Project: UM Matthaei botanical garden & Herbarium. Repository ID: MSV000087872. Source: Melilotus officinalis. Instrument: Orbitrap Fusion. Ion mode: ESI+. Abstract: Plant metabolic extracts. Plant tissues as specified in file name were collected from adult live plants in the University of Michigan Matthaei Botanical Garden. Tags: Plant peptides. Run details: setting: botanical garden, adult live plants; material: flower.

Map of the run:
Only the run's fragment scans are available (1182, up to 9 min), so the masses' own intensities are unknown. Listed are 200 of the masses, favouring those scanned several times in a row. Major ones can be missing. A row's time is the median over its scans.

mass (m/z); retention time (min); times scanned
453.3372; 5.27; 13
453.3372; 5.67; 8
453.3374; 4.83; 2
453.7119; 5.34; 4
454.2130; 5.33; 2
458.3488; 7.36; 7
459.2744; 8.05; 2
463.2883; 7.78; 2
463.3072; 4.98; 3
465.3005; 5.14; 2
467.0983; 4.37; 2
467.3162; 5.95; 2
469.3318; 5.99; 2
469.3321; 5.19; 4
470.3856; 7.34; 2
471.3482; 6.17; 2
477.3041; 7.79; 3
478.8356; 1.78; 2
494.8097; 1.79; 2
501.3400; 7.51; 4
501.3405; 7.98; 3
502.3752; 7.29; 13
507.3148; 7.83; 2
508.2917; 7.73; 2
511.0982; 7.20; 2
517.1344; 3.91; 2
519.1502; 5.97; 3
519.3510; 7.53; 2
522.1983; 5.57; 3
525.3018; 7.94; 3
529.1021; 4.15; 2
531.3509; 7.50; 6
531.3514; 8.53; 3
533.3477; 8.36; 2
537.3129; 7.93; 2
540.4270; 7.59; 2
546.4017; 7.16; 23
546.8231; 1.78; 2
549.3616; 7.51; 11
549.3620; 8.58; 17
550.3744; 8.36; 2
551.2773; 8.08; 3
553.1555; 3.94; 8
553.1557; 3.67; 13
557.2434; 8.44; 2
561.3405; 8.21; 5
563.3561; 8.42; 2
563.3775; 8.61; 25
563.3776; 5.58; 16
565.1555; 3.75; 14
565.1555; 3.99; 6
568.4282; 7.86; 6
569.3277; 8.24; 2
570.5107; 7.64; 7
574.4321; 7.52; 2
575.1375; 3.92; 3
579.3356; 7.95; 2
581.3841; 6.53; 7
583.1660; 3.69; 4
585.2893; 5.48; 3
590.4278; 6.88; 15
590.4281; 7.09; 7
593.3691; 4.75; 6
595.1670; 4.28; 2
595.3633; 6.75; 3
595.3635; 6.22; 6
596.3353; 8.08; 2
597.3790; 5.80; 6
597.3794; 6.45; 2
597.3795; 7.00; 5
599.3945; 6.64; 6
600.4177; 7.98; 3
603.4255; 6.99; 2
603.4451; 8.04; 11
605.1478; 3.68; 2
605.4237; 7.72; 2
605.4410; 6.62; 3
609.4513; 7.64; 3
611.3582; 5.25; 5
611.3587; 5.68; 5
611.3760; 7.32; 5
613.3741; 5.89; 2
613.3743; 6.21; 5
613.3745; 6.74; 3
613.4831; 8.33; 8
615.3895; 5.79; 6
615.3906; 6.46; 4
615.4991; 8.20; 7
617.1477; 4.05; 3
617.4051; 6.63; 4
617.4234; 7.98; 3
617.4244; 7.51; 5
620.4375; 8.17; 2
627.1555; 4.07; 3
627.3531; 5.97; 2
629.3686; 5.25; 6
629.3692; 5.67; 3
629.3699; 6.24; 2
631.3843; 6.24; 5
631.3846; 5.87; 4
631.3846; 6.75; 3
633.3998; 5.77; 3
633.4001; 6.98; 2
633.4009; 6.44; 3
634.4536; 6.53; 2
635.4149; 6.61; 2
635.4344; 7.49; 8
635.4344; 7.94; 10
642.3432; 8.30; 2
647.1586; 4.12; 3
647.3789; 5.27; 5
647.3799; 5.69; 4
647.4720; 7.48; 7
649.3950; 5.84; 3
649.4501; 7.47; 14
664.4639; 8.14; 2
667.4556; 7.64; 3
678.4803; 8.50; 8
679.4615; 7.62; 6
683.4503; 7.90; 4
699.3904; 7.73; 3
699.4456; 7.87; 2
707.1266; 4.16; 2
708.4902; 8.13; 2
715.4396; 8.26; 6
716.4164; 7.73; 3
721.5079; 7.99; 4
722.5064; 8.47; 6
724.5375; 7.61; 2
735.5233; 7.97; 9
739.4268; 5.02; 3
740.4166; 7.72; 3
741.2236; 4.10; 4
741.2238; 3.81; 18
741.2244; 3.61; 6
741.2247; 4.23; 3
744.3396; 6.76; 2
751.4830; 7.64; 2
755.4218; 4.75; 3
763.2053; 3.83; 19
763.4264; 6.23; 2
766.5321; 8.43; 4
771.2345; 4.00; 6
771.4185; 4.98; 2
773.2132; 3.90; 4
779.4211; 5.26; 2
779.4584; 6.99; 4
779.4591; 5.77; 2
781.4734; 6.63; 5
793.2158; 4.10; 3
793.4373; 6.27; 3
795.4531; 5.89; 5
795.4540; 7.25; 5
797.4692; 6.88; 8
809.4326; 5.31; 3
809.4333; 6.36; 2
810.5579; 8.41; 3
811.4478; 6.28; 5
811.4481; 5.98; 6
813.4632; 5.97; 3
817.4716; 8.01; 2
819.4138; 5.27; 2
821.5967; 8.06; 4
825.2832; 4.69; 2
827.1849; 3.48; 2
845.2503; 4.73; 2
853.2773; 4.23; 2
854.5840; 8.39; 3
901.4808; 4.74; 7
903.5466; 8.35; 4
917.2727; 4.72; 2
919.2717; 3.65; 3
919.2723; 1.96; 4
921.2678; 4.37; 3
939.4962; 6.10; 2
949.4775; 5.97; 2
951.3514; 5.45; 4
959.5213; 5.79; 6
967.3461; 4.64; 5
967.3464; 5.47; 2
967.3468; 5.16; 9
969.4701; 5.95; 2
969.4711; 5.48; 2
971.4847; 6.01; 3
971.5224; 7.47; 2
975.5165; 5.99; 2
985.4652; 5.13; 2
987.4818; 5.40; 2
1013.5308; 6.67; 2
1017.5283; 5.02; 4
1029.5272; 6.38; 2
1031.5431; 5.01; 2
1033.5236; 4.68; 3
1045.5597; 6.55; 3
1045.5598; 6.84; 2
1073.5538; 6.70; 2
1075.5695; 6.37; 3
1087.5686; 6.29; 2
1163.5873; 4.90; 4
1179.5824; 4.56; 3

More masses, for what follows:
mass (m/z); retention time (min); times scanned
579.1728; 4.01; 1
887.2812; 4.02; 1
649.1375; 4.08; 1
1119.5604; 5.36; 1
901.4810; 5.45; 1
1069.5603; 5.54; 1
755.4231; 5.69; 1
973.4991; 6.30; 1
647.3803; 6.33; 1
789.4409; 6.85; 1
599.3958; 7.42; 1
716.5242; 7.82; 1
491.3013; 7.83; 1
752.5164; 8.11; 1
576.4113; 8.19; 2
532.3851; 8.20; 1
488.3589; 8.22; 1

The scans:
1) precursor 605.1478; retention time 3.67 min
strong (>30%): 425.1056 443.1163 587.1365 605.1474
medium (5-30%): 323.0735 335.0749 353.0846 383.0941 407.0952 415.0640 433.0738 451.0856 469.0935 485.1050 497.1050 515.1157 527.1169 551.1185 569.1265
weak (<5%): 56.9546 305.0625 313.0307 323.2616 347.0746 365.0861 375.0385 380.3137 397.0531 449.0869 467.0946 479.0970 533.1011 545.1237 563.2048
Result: [M+Na]+ of C26H30O15; a weak lead is O=C(CC(=O)c1c(O)c(C2OCC(O)C(O)C2O)c(O)c(C2OC(CO)C(O)C(O)C2O)c1O)c1ccc(O)cc1 or something close to it. Confidence 0.51.
Possible structures for C26H30O15 [M+Na]+ (probability):
- 0.37 O=C(CC(=O)c1c(O)c(C2OCC(O)C(O)C2O)c(O)c(C2OC(CO)C(O)C(O)C2O)c1O)c1ccc(O)cc1
- 0.63 something else
Assigned peaks:
- 305.0625 C13H14NaO7+
- 323.0735 C13H16NaO8+
- 347.0746 C15H16NaO8+
- 353.0846 C14H18NaO9+
- 383.0941 C15H20NaO10+
- 397.0531 C18H14NaO9+
- 407.0952 C17H20NaO10+
- 415.0640 C18H16NaO10+
- 425.1056 C17H22NaO11+
- 433.0738 C18H18NaO11+
- 443.1163 C17H24NaO12+
- 449.0869 C24H17O9+
- 467.0946 C22H20NaO10+
- 469.0935 C18H22NaO13+
- 485.1050 C22H22NaO11+
- 497.1050 C23H22NaO11+
- 515.1157 C23H24NaO12+ loss of C3H6O3
- 587.1365 C26H28NaO14+ loss of H2O
- 605.1474 C26H30NaO15+ precursor

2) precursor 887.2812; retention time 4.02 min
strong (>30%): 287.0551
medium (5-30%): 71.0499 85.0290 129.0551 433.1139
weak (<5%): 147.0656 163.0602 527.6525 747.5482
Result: [M+H]+ of C39H50O23; a weak lead is Astrasikokioside I, CC1OC(OCC2OC(Oc3c(-c4ccc(O)cc4)oc4cc(OC5OC(C)C(O)C(O)C5O)cc(O)c4c3=O)C(OC3OC(C)C(O)C(O)C3O)C(O)C2O)C(O)C(O)C1O or something close to it. Confidence 0.53. Class: Flavonoids.
Possible structures for C39H50O23 [M+H]+ (probability):
- 0.27 Astrasikokioside I, CC1OC(OCC2OC(Oc3c(-c4ccc(O)cc4)oc4cc(OC5OC(C)C(O)C(O)C5O)cc(O)c4c3=O)C(OC3OC(C)C(O)C(O)C3O)C(O)C2O)C(O)C(O)C1O
- 0.07 Kaempferol 3-isorhamninoside-7-rhamnoside, CC1OC(Oc2cc(O)c3c(=O)c(OC4OC(COC5OC(C)C(OC6OC(C)C(O)C(O)C6O)C(O)C5O)C(O)C(O)C4O)c(-c4ccc(O)cc4)oc3c2)C(O)C(O)C1O
- 0.04 CC1OC(Oc2cc(O)c3c(=O)c(OC4OC(COC5OC(C)C(O)C(O)C5OC5OC(C)C(O)C(O)C5O)C(O)C(O)C4O)c(-c4ccc(O)cc4)oc3c2)C(O)C(O)C1O
- 0.62 something else
Assigned peaks:
- 71.0499 C4H7O+
- 85.0290 C4H5O2+
- 129.0551 C6H9O3+
- 287.0551 C15H11O6+
- 433.1139 C21H21O10+

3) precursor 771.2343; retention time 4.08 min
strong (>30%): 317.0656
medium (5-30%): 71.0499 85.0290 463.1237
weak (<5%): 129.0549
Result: [M+H]+ of C34H42O20; a weak lead is COc1cc(-c2oc3cc(OC4OC(COC5OC(C)C(O)C(O)C5O)C(O)C(O)C4O)cc(O)c3c(=O)c2OC2OC(C)C(O)C(O)C2O)ccc1O or something close to it. Confidence 0.52. Class: Flavonoids.
Assigned peaks:
- 71.0499 C4H7O+
- 85.0290 C4H5O2+
- 129.0549 C6H9O3+
- 317.0656 C16H13O7+
- 463.1237 C22H23O11+

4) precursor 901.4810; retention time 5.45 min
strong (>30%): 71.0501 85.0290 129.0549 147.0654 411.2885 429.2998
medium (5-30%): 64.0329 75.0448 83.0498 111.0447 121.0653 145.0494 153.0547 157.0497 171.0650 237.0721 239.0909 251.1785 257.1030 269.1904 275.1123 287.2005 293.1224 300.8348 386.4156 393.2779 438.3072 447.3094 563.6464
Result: [M+H]+ of C45H72O18; a weak lead is CC1CCC2(OC1)OC1CC3C4CC=C5CC(OC6OC(C)C(O)C(O)C6OC6OC(CO)C(O)C(OC7OC(CO)C(O)C(O)C7O)C6O)CCC5(C)C4CCC3(C)C1(O)C2C or something close to it. Confidence 0.50. Class: Steroids and steroid derivatives.
Assigned peaks:
- 71.0501 C4H7O+
- 75.0448 C3H7O2+
- 83.0498 C5H7O+
- 85.0290 C4H5O2+
- 111.0447 C6H7O2+
- 121.0653 C8H9O+
- 129.0549 C6H9O3+
- 145.0494 C6H9O4+
- 147.0654 C6H11O4+
- 153.0547 C8H9O3+
- 157.0497 C7H9O4+
- 171.0650 C8H11O4+
- 239.0909 C12H15O5+
- 251.1785 C19H23+
- 257.1030 C12H17O6+
- 269.1904 C19H25O+
- 275.1123 C12H19O7+
- 287.2005 C19H27O2+
- 293.1224 C12H21O8+
- 393.2779 C27H37O2+
- 411.2885 C27H39O3+
- 429.2998 C27H41O4+
- 447.3094 C27H43O5+

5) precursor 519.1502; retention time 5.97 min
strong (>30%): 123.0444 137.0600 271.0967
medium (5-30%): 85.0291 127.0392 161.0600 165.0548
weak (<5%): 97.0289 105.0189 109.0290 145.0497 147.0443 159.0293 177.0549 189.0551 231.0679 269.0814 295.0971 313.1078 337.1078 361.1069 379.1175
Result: [M+H]+ of C25H26O12; a weak lead is 6'-Malonyl-3-Glu Medicarpin (NMR), COc1ccc2c(c1)OC1c3ccc(OC4OC(COC(=O)CC(=O)O)C(O)C(O)C4O)cc3OCC21 or something close to it. Confidence 0.61. Class: Isoflavonoids.
Assigned peaks:
- 85.0291 C4H5O2+
- 123.0444 C7H7O2+
- 127.0392 C6H7O3+
- 137.0600 C8H9O2+
- 161.0600 C10H9O2+
- 165.0548 C9H9O3+
- 271.0967 C16H15O4+
- 295.0971 C18H15O4+
- 313.1078 C18H17O5+
- 337.1078 C20H17O5+

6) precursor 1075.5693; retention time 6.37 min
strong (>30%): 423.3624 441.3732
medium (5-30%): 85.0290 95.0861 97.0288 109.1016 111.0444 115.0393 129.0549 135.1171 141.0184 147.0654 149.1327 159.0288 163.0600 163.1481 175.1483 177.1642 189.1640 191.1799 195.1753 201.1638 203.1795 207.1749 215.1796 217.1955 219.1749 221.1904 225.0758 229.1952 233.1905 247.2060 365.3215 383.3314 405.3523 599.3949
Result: Likely CC1OC(OC2CC(C)(C)CC3C4=CCC5C6(C)CCC(OC7OC(C(=O)O)C(O)C(O)C7OC7OC(CO)C(O)C(O)C7OC7OCC(O)C(O)C7O)C(C)(CO)C6CCC5(C)C4(C)CCC23C)C(O)C(O)C1O or a close isomer (C53H86O22, [M+H]+). Confidence 0.83.
Assigned peaks:
- 85.0290 C4H5O2+
- 95.0861 C7H11+
- 97.0288 C5H5O2+
- 109.1016 C8H13+
- 111.0444 C6H7O2+
- 115.0393 C5H7O3+
- 129.0549 C6H9O3+
- 135.1171 C10H15+
- 141.0184 C6H5O4+
- 147.0654 C6H11O4+
- 149.1327 C11H17+
- 159.0288 C6H7O5+
- 163.0600 C6H11O5+
- 163.1481 C12H19+
- 175.1483 C13H19+
- 177.1642 C13H21+
- 189.1640 C14H21+
- 191.1799 C14H23+
- 195.1753 C13H23O+
- 201.1638 C15H21+
- 203.1795 C15H23+
- 207.1749 C14H23O+
- 215.1796 C16H23+
- 217.1955 C16H25+
- 219.1749 C15H23O+
- 221.1904 C15H25O+
- 225.0758 C11H13O5+
- 229.1952 C17H25+
- 233.1905 C16H25O+
- 247.2060 C17H27O+
- 365.3215 C27H41+
- 383.3314 C27H43O+
- 405.3523 C30H45+
- 423.3624 C30H47O+
- 441.3732 C30H49O2+
- 599.3949 C36H55O7+

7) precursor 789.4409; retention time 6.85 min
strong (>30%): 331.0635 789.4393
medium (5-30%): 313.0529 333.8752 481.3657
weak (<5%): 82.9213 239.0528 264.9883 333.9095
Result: Likely Soyasaponin IV, CC1(C)CC(O)C2(C)CCC3(C)C(=CCC4C5(C)CCC(OC6OC(C(=O)O)C(O)C(O)C6OC6OCC(O)C(O)C6O)C(C)(CO)C5CCC43C)C2C1 or a close isomer (C41H66O13, [M+Na]+). Confidence 0.79.
Possible structures for C41H66O13 [M+Na]+ (probability):
- 0.23 Soyasaponin IV, CC1(C)CC(O)C2(C)CCC3(C)C(=CCC4C5(C)CCC(OC6OC(C(=O)O)C(O)C(O)C6OC6OCC(O)C(O)C6O)C(C)(CO)C5CCC43C)C2C1
- 0.77 something else
Assigned peaks:
- 239.0528 C9H12NaO6+
- 313.0529 C11H14NaO9+
- 331.0635 C11H16NaO10+
- 789.4393 C41H66NaO13+ precursor

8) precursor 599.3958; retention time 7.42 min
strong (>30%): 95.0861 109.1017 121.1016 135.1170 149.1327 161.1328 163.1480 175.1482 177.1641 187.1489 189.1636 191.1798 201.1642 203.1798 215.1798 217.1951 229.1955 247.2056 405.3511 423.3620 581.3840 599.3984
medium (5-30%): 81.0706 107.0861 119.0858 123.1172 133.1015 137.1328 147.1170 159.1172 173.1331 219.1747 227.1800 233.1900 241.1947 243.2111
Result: [M+H-2H2O]+ of C36H58O9; a weak lead is soyasapogenol B 3-O-beta-glucuronide, CC1(C)CC(O)C2(C)CCC3(C)C(=CCC4C5(C)CCC(OC6OC(C(=O)O)C(O)C(O)C6O)C(C)(CO)C5CCC43C)C2C1 or something close to it. Confidence 0.51.
Possible structures for C36H58O9 [M+H-2H2O]+ (probability):
- 0.24 soyasapogenol B 3-O-beta-glucuronide, CC1(C)CC(O)C2(C)CCC3(C)C(=CCC4C5(C)CCC(OC6OC(C(=O)O)C(O)C(O)C6O)C(C)(CO)C5CCC43C)C2C1
- 0.76 something else
Assigned peaks:
- 81.0706 C6H9+
- 95.0861 C7H11+
- 107.0861 C8H11+
- 109.1017 C8H13+
- 119.0858 C9H11+
- 121.1016 C9H13+
- 123.1172 C9H15+
- 133.1015 C10H13+
- 135.1170 C10H15+
- 137.1328 C10H17+
- 147.1170 C11H15+
- 149.1327 C11H17+
- 159.1172 C12H15+
- 161.1328 C12H17+
- 163.1480 C12H19+
- 173.1331 C13H17+
- 175.1482 C13H19+
- 177.1641 C13H21+
- 187.1489 C14H19+
- 189.1636 C14H21+
- 191.1798 C14H23+
- 201.1642 C15H21+
- 203.1798 C15H23+
- 215.1798 C16H23+
- 217.1951 C16H25+
- 219.1747 C15H23O+
- 227.1800 C17H23+
- 229.1955 C17H25+
- 233.1900 C16H25O+
- 241.1947 C18H25+
- 243.2111 C18H27+
- 247.2056 C17H27O+
- 405.3511 C30H45+
- 423.3620 C30H47O+
- 581.3840 C36H53O6+ loss of H2O
- 599.3984 C36H55O7+ precursor

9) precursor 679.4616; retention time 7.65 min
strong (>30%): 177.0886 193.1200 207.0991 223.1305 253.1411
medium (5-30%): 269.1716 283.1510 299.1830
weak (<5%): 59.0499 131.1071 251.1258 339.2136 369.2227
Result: [M+Na]+ of C33H68O12, probably PPG (11), CC(O)COC(C)COC(C)COC(C)COC(C)COC(C)COC(C)COC(C)COC(C)COC(C)COC(C)CO. This ion alone may not settle the call. Confidence 0.71.
Assigned peaks:
- 131.1071 C7H15O2+
- 269.1716 C13H26NaO4+
- 299.1830 C14H28NaO5+

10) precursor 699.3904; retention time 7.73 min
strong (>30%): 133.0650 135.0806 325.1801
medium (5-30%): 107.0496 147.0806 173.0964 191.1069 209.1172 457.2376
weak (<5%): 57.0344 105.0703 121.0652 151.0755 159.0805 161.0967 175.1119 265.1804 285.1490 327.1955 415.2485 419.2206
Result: [M+H]+ of C43H54O8; a weak lead is CCCCOCC(O)COc1ccc(C(C)(C)c2ccc(OCC(O)COc3ccc(C(C)(C)c4ccc(OCC5CO5)cc4)cc3)cc2)cc1 or something close to it. Confidence 0.52. Class: Benzene and substituted derivatives.
Possible structures for C43H54O8 [M+H]+ (probability):
- 0.40 CCCCOCC(O)COc1ccc(C(C)(C)c2ccc(OCC(O)COc3ccc(C(C)(C)c4ccc(OCC5CO5)cc4)cc3)cc2)cc1
- 0.12 CC(C)COCC(O)COc1ccc(C(C)(C)c2ccc(OCC(O)COc3ccc(C(C)(C)c4ccc(OCC5CO5)cc4)cc3)cc2)cc1
- 0.48 something else
Assigned peaks:
- 105.0703 C8H9+
- 107.0496 C7H7O+
- 133.0650 C9H9O+
- 135.0806 C9H11O+
- 147.0806 C10H11O+
- 151.0755 C9H11O2+
- 173.0964 C12H13O+
- 175.1119 C12H15O+
- 191.1069 C12H15O2+
- 209.1172 C12H17O3+
- 325.1801 C21H25O3+
- 327.1955 C21H27O3+
- 457.2376 C30H33O4+

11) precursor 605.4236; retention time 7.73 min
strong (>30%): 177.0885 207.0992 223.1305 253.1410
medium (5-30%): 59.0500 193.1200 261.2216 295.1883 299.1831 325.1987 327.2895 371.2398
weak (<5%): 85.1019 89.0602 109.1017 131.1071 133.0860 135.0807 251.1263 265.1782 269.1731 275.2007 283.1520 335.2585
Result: [M+Na]+ of C30H62O10; a weak lead is Polidocanol, CCCCCCCCCCCCOCCOCCOCCOCCOCCOCCOCCOCCOCCO or something close to it. This ion alone may not settle the call. Confidence 0.61.
Assigned peaks:
- 59.0500 C3H7O+
- 261.2216 C18H29O+
- 269.1731 C13H26NaO4+
- 299.1831 C14H28NaO5+
- 327.2895 C20H39O3+
- 371.2398 C18H36NaO6+

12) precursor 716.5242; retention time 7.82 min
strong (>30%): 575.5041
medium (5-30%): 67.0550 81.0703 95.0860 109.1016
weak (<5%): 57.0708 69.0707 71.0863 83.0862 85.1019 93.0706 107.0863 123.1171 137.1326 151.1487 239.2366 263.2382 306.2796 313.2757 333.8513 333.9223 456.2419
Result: PE 34:2, C39H74NO8P, [M+H]+; phosphatidylethanolamine by its class-specific fragments.
Assigned peaks:
- 57.0708 C4H9+
- 67.0550 C5H7+
- 71.0863 C5H11+
- 81.0703 C6H9+
- 85.1019 C6H13+
- 95.0860 C7H11+
- 109.1016 C8H13+
- 123.1171 C9H15+
- 239.2366 C16H31O+
- 575.5041 C37H67O4+

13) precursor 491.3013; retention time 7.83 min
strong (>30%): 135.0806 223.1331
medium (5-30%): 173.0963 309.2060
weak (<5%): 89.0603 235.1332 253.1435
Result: [M+H]+ of C28H42O7, probably CCCCOCCOCC(O)COc1ccc(C(C)(C)c2ccc(OCC(O)COC)cc2)cc1. Confidence 0.76. Class: Benzene and substituted derivatives.
Possible structures for C28H42O7 [M+H]+ (probability):
- 0.76 CCCCOCCOCC(O)COc1ccc(C(C)(C)c2ccc(OCC(O)COC)cc2)cc1
- 0.24 something else
Assigned peaks:
- 135.0806 C9H11O+
- 173.0963 C12H13O+
- 223.1331 C13H19O3+ (*C(C)(C)c1ccc(OCC(O)COC)cc1)
- 309.2060 C18H29O4+ (*C(C)(C)c1ccc(OCC(O)COCCOCCCC)cc1)

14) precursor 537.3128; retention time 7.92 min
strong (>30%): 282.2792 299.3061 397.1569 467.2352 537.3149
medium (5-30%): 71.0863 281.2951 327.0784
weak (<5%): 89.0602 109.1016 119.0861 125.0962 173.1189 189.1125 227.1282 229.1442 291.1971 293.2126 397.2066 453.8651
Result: Tentatively tris[4-(2-methylbutan-2-yl)phenyl] phosphate, CCC(C)(C)c1ccc(OP(=O)(Oc2ccc(C(C)(C)CC)cc2)Oc2ccc(C(C)(C)CC)cc2)cc1 (C33H45O4P, [M+H]+). Confidence 0.53.
Possible structures for C33H45O4P [M+H]+ (probability):
- 0.53 tris[4-(2-methylbutan-2-yl)phenyl] phosphate, CCC(C)(C)c1ccc(OP(=O)(Oc2ccc(C(C)(C)CC)cc2)Oc2ccc(C(C)(C)CC)cc2)cc1
- 0.47 something else
Assigned peaks:
- 71.0863 C5H11+
- 109.1016 C8H13+
- 327.0784 C18H16O4P+
- 397.1569 C23H26O4P+
- 467.2352 C28H36O4P+ loss of C5H10
- 537.3149 C33H46O4P+ precursor

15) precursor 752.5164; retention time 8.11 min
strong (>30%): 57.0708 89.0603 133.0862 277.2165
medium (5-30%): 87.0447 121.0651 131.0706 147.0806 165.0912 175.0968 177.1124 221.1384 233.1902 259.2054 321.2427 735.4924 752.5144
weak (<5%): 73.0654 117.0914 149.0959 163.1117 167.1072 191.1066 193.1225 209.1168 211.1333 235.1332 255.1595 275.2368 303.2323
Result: [M+NH4]+ of C38H70O13, probably CC(C)(C)CC(C)(C)c1ccc(OCCOCCOCCOCCOCCOCCOCCOCCOCCOCCOCCOCCO)cc1. Confidence 0.74. Class: Benzene and substituted derivatives.
Possible structures for C38H70O13 [M+NH4]+ (probability):
- 0.74 CC(C)(C)CC(C)(C)c1ccc(OCCOCCOCCOCCOCCOCCOCCOCCOCCOCCOCCOCCO)cc1
- 0.04 CCCCCCCCc1ccc(OCCOCCOCCOCCOCCOCCOCCOCCOCCOCCOCCOCCO)cc1
- 0.22 something else
Assigned peaks:
- 57.0708 C4H9+ (*C(C)(C)C)
- 87.0447 C4H7O2+
- 89.0603 C4H9O2+ (*CCOCCO)
- 121.0651 C8H9O+
- 131.0706 C6H11O3+
- 133.0862 C6H13O3+ (*CCOCCOCCO)
- 147.0806 C10H11O+
- 165.0912 C10H13O2+
- 175.0968 C8H15O4+
- 177.1124 C8H17O4+ (*CCOCCOCCOCCO)
- 191.1066 C12H15O2+
- 209.1168 C12H17O3+
- 221.1384 C10H21O5+ (*CCOCCOCCOCCOCCO)
- 233.1902 C16H25O+ (*CCOc1ccc(C(C)(C)CC(C)(C)C)cc1)
- 259.2054 C18H27O+
- 277.2165 C18H29O2+ (*CCOCCOc1ccc(C(C)(C)CC(C)(C)C)cc1)
- 321.2427 C20H33O3+ (*CCOCCOCCOc1ccc(C(C)(C)CC(C)(C)C)cc1)
- 735.4924 C38H71O13+ loss of NH3
- 752.5144 C38H74NO13+ precursor

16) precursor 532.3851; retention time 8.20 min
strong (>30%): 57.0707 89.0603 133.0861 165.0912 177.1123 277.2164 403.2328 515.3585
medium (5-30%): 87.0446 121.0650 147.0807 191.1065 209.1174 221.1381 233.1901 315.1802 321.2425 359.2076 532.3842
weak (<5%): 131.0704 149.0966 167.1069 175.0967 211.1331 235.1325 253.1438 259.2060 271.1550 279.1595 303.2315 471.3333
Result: [M+NH4]+ of C28H50O8, probably CC(C)(C)CC(C)(C)c1ccc(OCCOCCOCCOCCOCCOCCOCCO)cc1. Confidence 0.73. Class: Benzene and substituted derivatives.
Possible structures for C28H50O8 [M+NH4]+ (probability):
- 0.73 CC(C)(C)CC(C)(C)c1ccc(OCCOCCOCCOCCOCCOCCOCCO)cc1
- 0.27 something else
Assigned peaks:
- 57.0707 C4H9+ (*C(C)(C)C)
- 87.0446 C4H7O2+
- 121.0650 C8H9O+
- 131.0704 C6H11O3+
- 147.0807 C10H11O+
- 165.0912 C10H13O2+
- 191.1065 C12H15O2+
- 209.1174 C12H17O3+
- 211.1331 C12H19O3+
- 233.1901 C16H25O+ (*CCOc1ccc(C(C)(C)CC(C)(C)C)cc1)
- 259.2060 C18H27O+
- 277.2164 C18H29O2+ (*CCOCCOc1ccc(C(C)(C)CC(C)(C)C)cc1)
- 315.1802 C16H27O6+
- 359.2076 C18H31O7+
- 403.2328 C20H35O8+ (*c1ccc(OCCOCCOCCOCCOCCOCCOCCO)cc1)
- 515.3585 C28H51O8+ loss of NH3
- 532.3842 C28H54NO8+ precursor

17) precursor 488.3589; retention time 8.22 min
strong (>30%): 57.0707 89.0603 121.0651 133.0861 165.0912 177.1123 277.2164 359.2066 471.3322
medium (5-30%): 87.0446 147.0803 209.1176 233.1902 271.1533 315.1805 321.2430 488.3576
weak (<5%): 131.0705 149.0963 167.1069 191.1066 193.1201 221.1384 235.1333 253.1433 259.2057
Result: [M+NH4]+ of C26H46O7, probably CC(C)(C)CC(C)(C)c1ccc(OCCOCCOCCOCCOCCOCCO)cc1. Confidence 0.78. Class: Benzene and substituted derivatives.
Possible structures for C26H46O7 [M+NH4]+ (probability):
- 0.78 CC(C)(C)CC(C)(C)c1ccc(OCCOCCOCCOCCOCCOCCO)cc1
- 0.22 something else
Assigned peaks:
- 57.0707 C4H9+ (*C(C)(C)C)
- 87.0446 C4H7O2+
- 121.0651 C8H9O+
- 147.0803 C10H11O+
- 165.0912 C10H13O2+
- 191.1066 C12H15O2+
- 209.1176 C12H17O3+
- 233.1902 C16H25O+ (*CCOc1ccc(C(C)(C)CC(C)(C)C)cc1)
- 253.1433 C14H21O4+
- 271.1533 C14H23O5+
- 315.1805 C16H27O6+
- 359.2066 C18H31O7+ (*c1ccc(OCCOCCOCCOCCOCCOCCO)cc1)
- 471.3322 C26H47O7+ loss of NH3
- 488.3576 C26H50NO7+ precursor

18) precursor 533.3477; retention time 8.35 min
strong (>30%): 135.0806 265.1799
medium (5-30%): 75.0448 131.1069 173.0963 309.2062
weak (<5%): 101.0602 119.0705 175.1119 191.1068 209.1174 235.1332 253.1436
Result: [M+H]+ of C31H48O7, probably CCCCOCCOCC(O)COc1ccc(C(C)(C)c2ccc(OCC(O)COCCCC)cc2)cc1. Confidence 0.74. Class: Benzene and substituted derivatives.
Possible structures for C31H48O7 [M+H]+ (probability):
- 0.74 CCCCOCCOCC(O)COc1ccc(C(C)(C)c2ccc(OCC(O)COCCCC)cc2)cc1
- 0.26 something else
Assigned peaks:
- 75.0448 C3H7O2+
- 131.1069 C7H15O2+
- 135.0806 C9H11O+
- 173.0963 C12H13O+
- 175.1119 C12H15O+
- 191.1068 C12H15O2+
- 253.1436 C14H21O4+
- 265.1799 C16H25O3+ (*C(C)(C)c1ccc(OCC(O)COCCCC)cc1)
- 309.2062 C18H29O4+ (*C(C)(C)c1ccc(OCC(O)COCCOCCCC)cc1)

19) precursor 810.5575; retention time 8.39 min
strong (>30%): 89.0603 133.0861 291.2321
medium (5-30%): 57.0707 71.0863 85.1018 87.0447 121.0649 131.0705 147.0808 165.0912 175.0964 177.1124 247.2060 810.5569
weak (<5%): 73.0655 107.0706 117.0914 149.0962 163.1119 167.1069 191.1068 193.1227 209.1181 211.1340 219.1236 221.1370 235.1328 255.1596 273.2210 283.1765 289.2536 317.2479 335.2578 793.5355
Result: [M+NH4]+ of C41H76O14; a weak lead is CCCCCCCCCc1ccc(OCCOCCOCCOCCOCCOCCOCCOCCOCCOCCOCCOCCOCCO)cc1 or something close to it. Confidence 0.52.
Possible structures for C41H76O14 [M+NH4]+ (probability):
- 0.23 CCCCCCCCCc1ccc(OCCOCCOCCOCCOCCOCCOCCOCCOCCOCCOCCOCCOCCO)cc1
- 0.05 CCCCCCC(C)(C)c1ccc(OCCOCCOCCOCCOCCOCCOCCOCCOCCOCCOCCOCCOCCO)cc1
- 0.05 CCC(C)CCC(CC)c1ccc(OCCOCCOCCOCCOCCOCCOCCOCCOCCOCCOCCOCCOCCO)cc1
- 0.03 CCCCCC(C)(CC)c1ccc(OCCOCCOCCOCCOCCOCCOCCOCCOCCOCCOCCOCCOCCO)cc1
- 0.64 something else
Assigned peaks:
- 57.0707 C4H9+
- 71.0863 C5H11+
- 85.1018 C6H13+
- 87.0447 C4H7O2+
- 89.0603 C4H9O2+
- 121.0649 C8H9O+
- 131.0705 C6H11O3+
- 133.0861 C6H13O3+
- 147.0808 C10H11O+
- 165.0912 C10H13O2+
- 175.0964 C8H15O4+
- 177.1124 C8H17O4+
- 247.2060 C17H27O+
- 273.2210 C19H29O+
- 291.2321 C19H31O2+
- 335.2578 C21H35O3+
- 810.5569 C41H80NO14+ precursor

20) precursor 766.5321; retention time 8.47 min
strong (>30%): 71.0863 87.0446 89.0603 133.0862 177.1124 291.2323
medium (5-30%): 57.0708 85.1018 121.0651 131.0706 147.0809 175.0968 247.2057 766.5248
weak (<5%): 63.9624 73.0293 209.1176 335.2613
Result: [M+NH4]+ of C39H72O13; a weak lead is CCCCCCCCCc1ccc(OCCOCCOCCOCCOCCOCCOCCOCCOCCOCCOCCOCCO)cc1 or something close to it. Confidence 0.53. Class: Phenol ethers.
Possible structures for C39H72O13 [M+NH4]+ (probability):
- 0.34 CCCCCCCCCc1ccc(OCCOCCOCCOCCOCCOCCOCCOCCOCCOCCOCCOCCO)cc1
- 0.10 CCCCCCC(C)(C)c1ccc(OCCOCCOCCOCCOCCOCCOCCOCCOCCOCCOCCOCCO)cc1
- 0.06 CCC(C)CCC(CC)c1ccc(OCCOCCOCCOCCOCCOCCOCCOCCOCCOCCOCCOCCO)cc1
- 0.03 CCCCC(CCCC)c1ccc(OCCOCCOCCOCCOCCOCCOCCOCCOCCOCCOCCOCCO)cc1
- 0.47 something else
Assigned peaks:
- 57.0708 C4H9+
- 71.0863 C5H11+
- 73.0293 C3H5O2+
- 85.1018 C6H13+
- 87.0446 C4H7O2+
- 89.0603 C4H9O2+
- 121.0651 C8H9O+
- 131.0706 C6H11O3+
- 133.0862 C6H13O3+
- 147.0809 C10H11O+
- 175.0968 C8H15O4+
- 177.1124 C8H17O4+
- 209.1176 C12H17O3+
- 247.2057 C17H27O+
- 291.2323 C19H31O2+
- 766.5248 C39H76NO13+ precursor

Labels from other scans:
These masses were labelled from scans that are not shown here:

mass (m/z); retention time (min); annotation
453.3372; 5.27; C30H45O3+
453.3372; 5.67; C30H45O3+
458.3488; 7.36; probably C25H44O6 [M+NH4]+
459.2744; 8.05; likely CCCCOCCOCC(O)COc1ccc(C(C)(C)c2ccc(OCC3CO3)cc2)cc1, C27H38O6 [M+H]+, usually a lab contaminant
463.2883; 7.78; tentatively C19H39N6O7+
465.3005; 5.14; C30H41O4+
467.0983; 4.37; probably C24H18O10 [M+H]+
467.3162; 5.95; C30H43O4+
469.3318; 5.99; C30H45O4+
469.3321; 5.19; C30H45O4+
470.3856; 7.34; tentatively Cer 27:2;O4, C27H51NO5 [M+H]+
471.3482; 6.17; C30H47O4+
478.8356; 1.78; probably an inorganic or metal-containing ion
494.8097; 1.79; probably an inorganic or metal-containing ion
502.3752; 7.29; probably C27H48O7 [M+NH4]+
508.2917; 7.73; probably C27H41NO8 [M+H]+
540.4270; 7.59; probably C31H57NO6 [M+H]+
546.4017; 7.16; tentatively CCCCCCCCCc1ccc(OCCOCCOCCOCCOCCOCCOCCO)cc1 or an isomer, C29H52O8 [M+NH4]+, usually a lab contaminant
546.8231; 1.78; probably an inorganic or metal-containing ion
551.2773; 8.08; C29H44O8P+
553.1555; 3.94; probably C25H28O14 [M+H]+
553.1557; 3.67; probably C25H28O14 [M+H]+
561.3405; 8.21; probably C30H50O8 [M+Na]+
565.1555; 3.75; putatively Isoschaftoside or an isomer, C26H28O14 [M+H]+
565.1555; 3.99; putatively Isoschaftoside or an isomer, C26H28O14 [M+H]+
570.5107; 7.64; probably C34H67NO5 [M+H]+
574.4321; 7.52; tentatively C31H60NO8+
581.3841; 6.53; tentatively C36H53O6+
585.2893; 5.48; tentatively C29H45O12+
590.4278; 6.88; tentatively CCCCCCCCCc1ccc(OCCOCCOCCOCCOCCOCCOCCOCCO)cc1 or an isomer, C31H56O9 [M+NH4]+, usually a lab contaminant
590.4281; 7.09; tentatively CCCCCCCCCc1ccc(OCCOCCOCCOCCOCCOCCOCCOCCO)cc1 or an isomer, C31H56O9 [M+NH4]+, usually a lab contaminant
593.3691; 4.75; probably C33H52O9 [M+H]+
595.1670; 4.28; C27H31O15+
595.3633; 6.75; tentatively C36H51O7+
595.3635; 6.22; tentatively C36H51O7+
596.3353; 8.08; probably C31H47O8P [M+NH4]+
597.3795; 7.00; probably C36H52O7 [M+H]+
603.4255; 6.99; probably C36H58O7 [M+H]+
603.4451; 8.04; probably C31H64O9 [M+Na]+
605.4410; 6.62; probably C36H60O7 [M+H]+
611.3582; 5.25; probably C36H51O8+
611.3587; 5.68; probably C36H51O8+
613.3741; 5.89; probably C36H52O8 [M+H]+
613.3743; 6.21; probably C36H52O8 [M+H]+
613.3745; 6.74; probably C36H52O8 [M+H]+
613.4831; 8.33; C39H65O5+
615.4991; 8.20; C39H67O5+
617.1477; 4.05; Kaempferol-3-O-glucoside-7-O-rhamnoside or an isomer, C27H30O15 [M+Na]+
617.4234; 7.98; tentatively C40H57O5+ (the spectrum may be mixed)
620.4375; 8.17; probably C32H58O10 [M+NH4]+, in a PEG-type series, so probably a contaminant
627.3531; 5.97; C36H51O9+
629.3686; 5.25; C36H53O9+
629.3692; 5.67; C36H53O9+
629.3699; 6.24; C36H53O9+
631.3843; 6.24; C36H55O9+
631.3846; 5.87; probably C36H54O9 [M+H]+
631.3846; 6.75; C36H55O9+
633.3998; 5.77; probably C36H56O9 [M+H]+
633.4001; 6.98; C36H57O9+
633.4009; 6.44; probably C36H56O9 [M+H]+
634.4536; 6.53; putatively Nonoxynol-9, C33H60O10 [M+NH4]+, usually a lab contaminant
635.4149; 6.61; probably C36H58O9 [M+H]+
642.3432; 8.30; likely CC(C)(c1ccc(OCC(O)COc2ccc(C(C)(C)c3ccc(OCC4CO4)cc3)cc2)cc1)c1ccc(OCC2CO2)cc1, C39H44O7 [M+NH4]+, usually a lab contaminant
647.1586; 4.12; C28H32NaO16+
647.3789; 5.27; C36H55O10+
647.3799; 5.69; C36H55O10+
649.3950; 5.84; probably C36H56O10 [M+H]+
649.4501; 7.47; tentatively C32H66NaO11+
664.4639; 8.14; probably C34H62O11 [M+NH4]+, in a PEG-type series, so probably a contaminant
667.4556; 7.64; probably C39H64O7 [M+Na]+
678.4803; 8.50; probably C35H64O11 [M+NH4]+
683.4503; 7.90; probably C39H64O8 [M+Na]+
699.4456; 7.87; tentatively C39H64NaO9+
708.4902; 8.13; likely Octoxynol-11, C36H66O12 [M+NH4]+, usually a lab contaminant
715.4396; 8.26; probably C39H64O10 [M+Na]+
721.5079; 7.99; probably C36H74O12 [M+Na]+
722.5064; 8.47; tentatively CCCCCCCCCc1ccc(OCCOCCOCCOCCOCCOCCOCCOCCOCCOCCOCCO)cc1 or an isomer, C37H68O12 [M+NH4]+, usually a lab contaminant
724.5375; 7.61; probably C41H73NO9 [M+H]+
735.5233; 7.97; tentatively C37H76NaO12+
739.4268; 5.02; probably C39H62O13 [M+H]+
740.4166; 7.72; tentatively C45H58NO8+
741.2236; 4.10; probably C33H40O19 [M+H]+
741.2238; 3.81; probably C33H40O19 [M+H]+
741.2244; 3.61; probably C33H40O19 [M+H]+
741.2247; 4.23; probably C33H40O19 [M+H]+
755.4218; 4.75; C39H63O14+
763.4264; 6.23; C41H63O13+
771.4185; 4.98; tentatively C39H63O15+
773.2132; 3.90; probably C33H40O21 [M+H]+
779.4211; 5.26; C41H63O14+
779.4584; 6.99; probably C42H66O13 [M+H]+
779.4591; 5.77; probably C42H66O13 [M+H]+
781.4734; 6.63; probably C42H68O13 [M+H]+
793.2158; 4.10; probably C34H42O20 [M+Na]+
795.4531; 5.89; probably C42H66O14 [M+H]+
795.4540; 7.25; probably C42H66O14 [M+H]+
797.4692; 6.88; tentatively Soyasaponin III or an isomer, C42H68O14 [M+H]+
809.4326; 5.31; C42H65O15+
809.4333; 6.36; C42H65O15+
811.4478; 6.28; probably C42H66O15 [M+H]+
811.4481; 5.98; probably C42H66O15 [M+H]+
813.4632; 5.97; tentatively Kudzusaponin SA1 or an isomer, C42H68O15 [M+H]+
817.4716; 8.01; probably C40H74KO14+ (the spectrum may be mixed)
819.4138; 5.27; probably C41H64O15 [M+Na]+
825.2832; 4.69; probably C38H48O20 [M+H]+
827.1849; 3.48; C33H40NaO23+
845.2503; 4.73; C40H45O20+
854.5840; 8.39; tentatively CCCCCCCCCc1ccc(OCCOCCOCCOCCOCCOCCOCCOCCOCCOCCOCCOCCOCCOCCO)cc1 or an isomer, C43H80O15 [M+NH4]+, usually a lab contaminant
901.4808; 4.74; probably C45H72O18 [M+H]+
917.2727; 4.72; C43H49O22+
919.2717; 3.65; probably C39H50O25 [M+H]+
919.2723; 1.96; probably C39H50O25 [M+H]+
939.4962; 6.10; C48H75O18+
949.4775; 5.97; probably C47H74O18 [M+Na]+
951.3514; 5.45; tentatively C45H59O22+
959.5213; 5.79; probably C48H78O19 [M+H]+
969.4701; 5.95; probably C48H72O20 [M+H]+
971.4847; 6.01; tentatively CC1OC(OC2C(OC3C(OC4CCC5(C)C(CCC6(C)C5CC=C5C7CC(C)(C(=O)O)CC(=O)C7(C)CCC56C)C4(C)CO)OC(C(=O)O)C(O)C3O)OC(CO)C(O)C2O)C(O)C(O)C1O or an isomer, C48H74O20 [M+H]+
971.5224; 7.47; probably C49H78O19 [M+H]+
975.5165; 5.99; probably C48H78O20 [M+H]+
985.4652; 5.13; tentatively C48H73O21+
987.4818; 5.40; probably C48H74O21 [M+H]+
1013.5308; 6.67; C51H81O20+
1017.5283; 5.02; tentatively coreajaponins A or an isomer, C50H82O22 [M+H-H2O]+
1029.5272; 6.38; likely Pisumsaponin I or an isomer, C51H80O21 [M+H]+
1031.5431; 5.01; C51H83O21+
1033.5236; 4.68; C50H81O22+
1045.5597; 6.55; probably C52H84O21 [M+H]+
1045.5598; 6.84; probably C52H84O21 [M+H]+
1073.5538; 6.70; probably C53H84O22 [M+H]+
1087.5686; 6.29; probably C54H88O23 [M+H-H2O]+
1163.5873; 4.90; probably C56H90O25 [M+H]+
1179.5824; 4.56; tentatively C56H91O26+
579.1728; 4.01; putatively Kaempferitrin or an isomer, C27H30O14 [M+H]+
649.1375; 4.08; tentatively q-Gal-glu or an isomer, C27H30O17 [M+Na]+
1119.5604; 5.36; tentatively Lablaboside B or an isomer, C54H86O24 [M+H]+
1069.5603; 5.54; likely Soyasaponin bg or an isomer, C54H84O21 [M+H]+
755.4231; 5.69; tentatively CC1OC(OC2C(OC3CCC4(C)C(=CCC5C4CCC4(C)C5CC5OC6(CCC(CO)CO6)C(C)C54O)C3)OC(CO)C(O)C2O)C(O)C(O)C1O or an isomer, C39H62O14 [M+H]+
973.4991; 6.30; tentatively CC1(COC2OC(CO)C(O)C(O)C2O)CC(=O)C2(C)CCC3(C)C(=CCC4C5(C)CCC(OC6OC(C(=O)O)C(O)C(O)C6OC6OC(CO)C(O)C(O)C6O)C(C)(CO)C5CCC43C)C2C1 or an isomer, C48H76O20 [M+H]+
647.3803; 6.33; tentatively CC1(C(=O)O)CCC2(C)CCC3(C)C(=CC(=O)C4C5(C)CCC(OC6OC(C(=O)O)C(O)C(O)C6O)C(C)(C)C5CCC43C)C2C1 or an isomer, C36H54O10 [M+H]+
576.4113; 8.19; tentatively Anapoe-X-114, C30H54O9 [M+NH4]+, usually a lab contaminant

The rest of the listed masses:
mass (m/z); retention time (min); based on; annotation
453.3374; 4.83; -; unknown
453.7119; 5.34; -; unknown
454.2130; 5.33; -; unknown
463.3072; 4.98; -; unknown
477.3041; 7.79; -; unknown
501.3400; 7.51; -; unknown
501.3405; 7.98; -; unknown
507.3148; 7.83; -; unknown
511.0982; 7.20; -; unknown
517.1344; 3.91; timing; probably [M+H-2H2O]+ of the molecule that gives 553.1555 (C25H28O14)
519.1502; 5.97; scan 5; tentatively 6'-Malonyl-3-Glu Medicarpin (NMR) or an isomer, C25H26O12 [M+H]+
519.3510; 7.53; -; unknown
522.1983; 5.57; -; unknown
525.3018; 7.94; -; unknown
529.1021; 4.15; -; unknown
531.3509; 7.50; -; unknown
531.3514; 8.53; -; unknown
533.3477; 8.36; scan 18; likely CCCCOCCOCC(O)COc1ccc(C(C)(C)c2ccc(OCC(O)COCCCC)cc2)cc1, C31H48O7 [M+H]+, usually a lab contaminant
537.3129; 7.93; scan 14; tentatively tris[4-(2-methylbutan-2-yl)phenyl] phosphate, C33H45O4P [M+H]+, usually a lab contaminant
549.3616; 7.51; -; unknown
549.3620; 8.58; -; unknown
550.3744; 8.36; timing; probably [M+NH4]+ of the molecule that gives 533.3477 (C31H48O7), usually a lab contaminant
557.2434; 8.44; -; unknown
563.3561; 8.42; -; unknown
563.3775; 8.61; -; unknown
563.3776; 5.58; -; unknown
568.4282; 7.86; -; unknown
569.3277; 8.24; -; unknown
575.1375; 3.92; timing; probably [M+Na]+ of the molecule that gives 553.1555 (C25H28O14)
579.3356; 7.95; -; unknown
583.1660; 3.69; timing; probably [M+H]+ of the molecule that gives 605.1478 (C26H30O15)
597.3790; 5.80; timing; probably [M+H-2H2O]+ of the molecule that gives 633.3998 (C36H56O9)
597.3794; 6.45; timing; probably [M+H-2H2O]+ of the molecule that gives 633.4009 (C36H56O9)
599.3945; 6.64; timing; probably [M+H-2H2O]+ of the molecule that gives 635.4149 (C36H58O9)
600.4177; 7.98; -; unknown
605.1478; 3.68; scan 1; tentatively O=C(CC(=O)c1c(O)c(C2OCC(O)C(O)C2O)c(O)c(C2OC(CO)C(O)C(O)C2O)c1O)c1ccc(O)cc1 or an isomer, C26H30O15 [M+Na]+
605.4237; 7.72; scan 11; tentatively Polidocanol or an isomer, C30H62O10 [M+Na]+, usually a lab contaminant
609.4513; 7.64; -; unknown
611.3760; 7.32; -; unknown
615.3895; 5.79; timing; probably [M+H-H2O]+ of the molecule that gives 633.3998 (C36H56O9)
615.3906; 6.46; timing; probably [M+H-H2O]+ of the molecule that gives 633.4009 (C36H56O9)
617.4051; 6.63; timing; probably [M+H-H2O]+ of the molecule that gives 635.4149 (C36H58O9)
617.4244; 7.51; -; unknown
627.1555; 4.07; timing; probably [M+H]+ of the molecule that gives 649.1375 (tentatively q-Gal-glu or an isomer)
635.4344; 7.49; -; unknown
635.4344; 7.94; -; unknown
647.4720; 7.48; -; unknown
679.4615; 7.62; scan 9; likely PPG (11), C33H68O12 [M+Na]+, usually a lab contaminant
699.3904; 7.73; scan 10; tentatively CCCCOCC(O)COc1ccc(C(C)(C)c2ccc(OCC(O)COc3ccc(C(C)(C)c4ccc(OCC5CO5)cc4)cc3)cc2)cc1 or an isomer, C43H54O8 [M+H]+
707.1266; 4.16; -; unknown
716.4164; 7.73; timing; probably [M+NH4]+ of the molecule that gives 699.3904 (C43H54O8)
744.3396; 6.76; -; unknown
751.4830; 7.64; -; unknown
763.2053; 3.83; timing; probably [M+Na]+ of the molecule that gives 741.2238 (C33H40O19)
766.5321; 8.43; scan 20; tentatively CCCCCCCCCc1ccc(OCCOCCOCCOCCOCCOCCOCCOCCOCCOCCOCCOCCO)cc1 or an isomer, C39H72O13 [M+NH4]+, usually a lab contaminant
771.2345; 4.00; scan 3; tentatively COc1cc(-c2oc3cc(OC4OC(COC5OC(C)C(O)C(O)C5O)C(O)C(O)C4O)cc(O)c3c(=O)c2OC2OC(C)C(O)C(O)C2O)ccc1O or an isomer, C34H42O20 [M+H]+
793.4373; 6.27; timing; probably [M+H-H2O]+ of the molecule that gives 811.4478 (C42H66O15)
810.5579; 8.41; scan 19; tentatively CCCCCCCCCc1ccc(OCCOCCOCCOCCOCCOCCOCCOCCOCCOCCOCCOCCOCCO)cc1 or an isomer, C41H76O14 [M+NH4]+, usually a lab contaminant
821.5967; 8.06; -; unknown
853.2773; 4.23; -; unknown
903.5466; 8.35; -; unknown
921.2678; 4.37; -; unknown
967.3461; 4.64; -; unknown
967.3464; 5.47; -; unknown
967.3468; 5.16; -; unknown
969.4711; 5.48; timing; probably [M+H-H2O]+ of the molecule that gives 987.4818 (C48H74O21)
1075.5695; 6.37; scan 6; likely CC1OC(OC2CC(C)(C)CC3C4=CCC5C6(C)CCC(OC7OC(C(=O)O)C(O)C(O)C7OC7OC(CO)C(O)C(O)C7OC7OCC(O)C(O)C7O)C(C)(CO)C6CCC5(C)C4(C)CCC23C)C(O)C(O)C1O or an isomer, C53H86O22 [M+H]+
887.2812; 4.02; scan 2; tentatively Astrasikokioside I or an isomer, C39H50O23 [M+H]+
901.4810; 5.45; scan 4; tentatively CC1CCC2(OC1)OC1CC3C4CC=C5CC(OC6OC(C)C(O)C(O)C6OC6OC(CO)C(O)C(OC7OC(CO)C(O)C(O)C7O)C6O)CCC5(C)C4CCC3(C)C1(O)C2C or an isomer, C45H72O18 [M+H]+
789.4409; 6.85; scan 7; likely Soyasaponin IV or an isomer, C41H66O13 [M+Na]+
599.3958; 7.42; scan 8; tentatively soyasapogenol B 3-O-beta-glucuronide or an isomer, C36H58O9 [M+H-2H2O]+
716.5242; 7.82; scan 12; PE 34:2, C39H74NO8P [M+H]+
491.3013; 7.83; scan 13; likely CCCCOCCOCC(O)COc1ccc(C(C)(C)c2ccc(OCC(O)COC)cc2)cc1, C28H42O7 [M+H]+
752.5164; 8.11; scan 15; likely CC(C)(C)CC(C)(C)c1ccc(OCCOCCOCCOCCOCCOCCOCCOCCOCCOCCOCCOCCO)cc1, C38H70O13 [M+NH4]+, usually a lab contaminant
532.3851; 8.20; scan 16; likely CC(C)(C)CC(C)(C)c1ccc(OCCOCCOCCOCCOCCOCCOCCO)cc1, C28H50O8 [M+NH4]+, usually a lab contaminant
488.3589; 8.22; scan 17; likely CC(C)(C)CC(C)(C)c1ccc(OCCOCCOCCOCCOCCOCCO)cc1, C26H46O7 [M+NH4]+, usually a lab contaminant

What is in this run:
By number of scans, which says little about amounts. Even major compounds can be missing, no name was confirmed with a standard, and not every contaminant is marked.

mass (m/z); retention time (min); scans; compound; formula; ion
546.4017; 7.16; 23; tentatively CCCCCCCCCc1ccc(OCCOCCOCCOCCOCCOCCOCCO)cc1 or an isomer, usually a lab contaminant; C29H52O8; [M+NH4]+
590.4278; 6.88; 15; tentatively CCCCCCCCCc1ccc(OCCOCCOCCOCCOCCOCCOCCOCCO)cc1 or an isomer, usually a lab contaminant; C31H56O9; [M+NH4]+
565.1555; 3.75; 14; putatively Isoschaftoside or an isomer; C26H28O14; [M+H]+
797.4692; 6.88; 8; tentatively Soyasaponin III or an isomer; C42H68O14; [M+H]+
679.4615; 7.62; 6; likely PPG (11), usually a lab contaminant; C33H68O12; [M+Na]+
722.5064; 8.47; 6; tentatively CCCCCCCCCc1ccc(OCCOCCOCCOCCOCCOCCOCCOCCOCCOCCOCCO)cc1 or an isomer, usually a lab contaminant; C37H68O12; [M+NH4]+
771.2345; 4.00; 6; tentatively COc1cc(-c2oc3cc(OC4OC(COC5OC(C)C(O)C(O)C5O)C(O)C(O)C4O)cc(O)c3c(=O)c2OC2OC(C)C(O)C(O)C2O)ccc1O or an isomer; C34H42O20; [M+H]+
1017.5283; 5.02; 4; tentatively coreajaponins A or an isomer; C50H82O22; [M+H-H2O]+
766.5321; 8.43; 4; tentatively CCCCCCCCCc1ccc(OCCOCCOCCOCCOCCOCCOCCOCCOCCOCCOCCOCCO)cc1 or an isomer, usually a lab contaminant; C39H72O13; [M+NH4]+
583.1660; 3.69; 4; tentatively O=C(CC(=O)c1c(O)c(C2OCC(O)C(O)C2O)c(O)c(C2OC(CO)C(O)C(O)C2O)c1O)c1ccc(O)cc1 or an isomer; C26H30O15; probably [M+H]+
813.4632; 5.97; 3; tentatively Kudzusaponin SA1 or an isomer; C42H68O15; [M+H]+
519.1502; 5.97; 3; tentatively 6'-Malonyl-3-Glu Medicarpin (NMR) or an isomer; C25H26O12; [M+H]+
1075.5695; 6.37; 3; likely CC1OC(OC2CC(C)(C)CC3C4=CCC5C6(C)CCC(OC7OC(C(=O)O)C(O)C(O)C7OC7OC(CO)C(O)C(O)C7OC7OCC(O)C(O)C7O)C(C)(CO)C6CCC5(C)C4(C)CCC23C)C(O)C(O)C1O or an isomer; C53H86O22; [M+H]+
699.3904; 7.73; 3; tentatively CCCCOCC(O)COc1ccc(C(C)(C)c2ccc(OCC(O)COc3ccc(C(C)(C)c4ccc(OCC5CO5)cc4)cc3)cc2)cc1 or an isomer; C43H54O8; [M+H]+
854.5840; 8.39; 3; tentatively CCCCCCCCCc1ccc(OCCOCCOCCOCCOCCOCCOCCOCCOCCOCCOCCOCCOCCOCCO)cc1 or an isomer, usually a lab contaminant; C43H80O15; [M+NH4]+
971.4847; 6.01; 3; tentatively CC1OC(OC2C(OC3C(OC4CCC5(C)C(CCC6(C)C5CC=C5C7CC(C)(C(=O)O)CC(=O)C7(C)CCC56C)C4(C)CO)OC(C(=O)O)C(O)C3O)OC(CO)C(O)C2O)C(O)C(O)C1O or an isomer; C48H74O20; [M+H]+
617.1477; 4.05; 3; Kaempferol-3-O-glucoside-7-O-rhamnoside or an isomer; C27H30O15; [M+Na]+
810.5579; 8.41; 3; tentatively CCCCCCCCCc1ccc(OCCOCCOCCOCCOCCOCCOCCOCCOCCOCCOCCOCCOCCO)cc1 or an isomer, usually a lab contaminant; C41H76O14; [M+NH4]+
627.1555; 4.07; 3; tentatively q-Gal-glu or an isomer; C27H30O17; probably [M+H]+
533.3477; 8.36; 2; likely CCCCOCCOCC(O)COc1ccc(C(C)(C)c2ccc(OCC(O)COCCCC)cc2)cc1, usually a lab contaminant; C31H48O7; [M+H]+
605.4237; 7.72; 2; tentatively Polidocanol or an isomer, usually a lab contaminant; C30H62O10; [M+Na]+
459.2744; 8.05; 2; likely CCCCOCCOCC(O)COc1ccc(C(C)(C)c2ccc(OCC3CO3)cc2)cc1, usually a lab contaminant; C27H38O6; [M+H]+
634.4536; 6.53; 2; putatively Nonoxynol-9, usually a lab contaminant; C33H60O10; [M+NH4]+
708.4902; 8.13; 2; likely Octoxynol-11, usually a lab contaminant; C36H66O12; [M+NH4]+
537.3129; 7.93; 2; tentatively tris[4-(2-methylbutan-2-yl)phenyl] phosphate, usually a lab contaminant; C33H45O4P; [M+H]+
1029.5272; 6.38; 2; likely Pisumsaponin I or an isomer; C51H80O21; [M+H]+
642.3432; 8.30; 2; likely CC(C)(c1ccc(OCC(O)COc2ccc(C(C)(C)c3ccc(OCC4CO4)cc3)cc2)cc1)c1ccc(OCC2CO2)cc1, usually a lab contaminant; C39H44O7; [M+NH4]+
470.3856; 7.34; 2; tentatively Cer 27:2;O4; C27H51NO5; [M+H]+
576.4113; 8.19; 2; tentatively Anapoe-X-114, usually a lab contaminant; C30H54O9; [M+NH4]+
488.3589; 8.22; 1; likely CC(C)(C)CC(C)(C)c1ccc(OCCOCCOCCOCCOCCOCCO)cc1, usually a lab contaminant; C26H46O7; [M+NH4]+
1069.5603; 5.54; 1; likely Soyasaponin bg or an isomer; C54H84O21; [M+H]+
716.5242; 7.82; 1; PE 34:2; C39H74NO8P; [M+H]+
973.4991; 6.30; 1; tentatively CC1(COC2OC(CO)C(O)C(O)C2O)CC(=O)C2(C)CCC3(C)C(=CCC4C5(C)CCC(OC6OC(C(=O)O)C(O)C(O)C6OC6OC(CO)C(O)C(O)C6O)C(C)(CO)C5CCC43C)C2C1 or an isomer; C48H76O20; [M+H]+
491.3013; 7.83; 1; likely CCCCOCCOCC(O)COc1ccc(C(C)(C)c2ccc(OCC(O)COC)cc2)cc1; C28H42O7; [M+H]+
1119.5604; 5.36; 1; tentatively Lablaboside B or an isomer; C54H86O24; [M+H]+
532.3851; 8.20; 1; likely CC(C)(C)CC(C)(C)c1ccc(OCCOCCOCCOCCOCCOCCOCCO)cc1, usually a lab contaminant; C28H50O8; [M+NH4]+
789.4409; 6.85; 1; likely Soyasaponin IV or an isomer; C41H66O13; [M+Na]+
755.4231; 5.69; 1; tentatively CC1OC(OC2C(OC3CCC4(C)C(=CCC5C4CCC4(C)C5CC5OC6(CCC(CO)CO6)C(C)C54O)C3)OC(CO)C(O)C2O)C(O)C(O)C1O or an isomer; C39H62O14; [M+H]+
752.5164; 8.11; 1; likely CC(C)(C)CC(C)(C)c1ccc(OCCOCCOCCOCCOCCOCCOCCOCCOCCOCCOCCOCCO)cc1, usually a lab contaminant; C38H70O13; [M+NH4]+
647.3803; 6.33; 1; tentatively CC1(C(=O)O)CCC2(C)CCC3(C)C(=CC(=O)C4C5(C)CCC(OC6OC(C(=O)O)C(O)C(O)C6O)C(C)(C)C5CCC43C)C2C1 or an isomer; C36H54O10; [M+H]+
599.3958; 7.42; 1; tentatively soyasapogenol B 3-O-beta-glucuronide or an isomer; C36H58O9; [M+H-2H2O]+
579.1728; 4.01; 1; putatively Kaempferitrin or an isomer; C27H30O14; [M+H]+
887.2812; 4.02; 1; tentatively Astrasikokioside I or an isomer; C39H50O23; [M+H]+
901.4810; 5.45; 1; tentatively CC1CCC2(OC1)OC1CC3C4CC=C5CC(OC6OC(C)C(O)C(O)C6OC6OC(CO)C(O)C(OC7OC(CO)C(O)C(O)C7O)C6O)CCC5(C)C4CCC3(C)C1(O)C2C or an isomer; C45H72O18; [M+H]+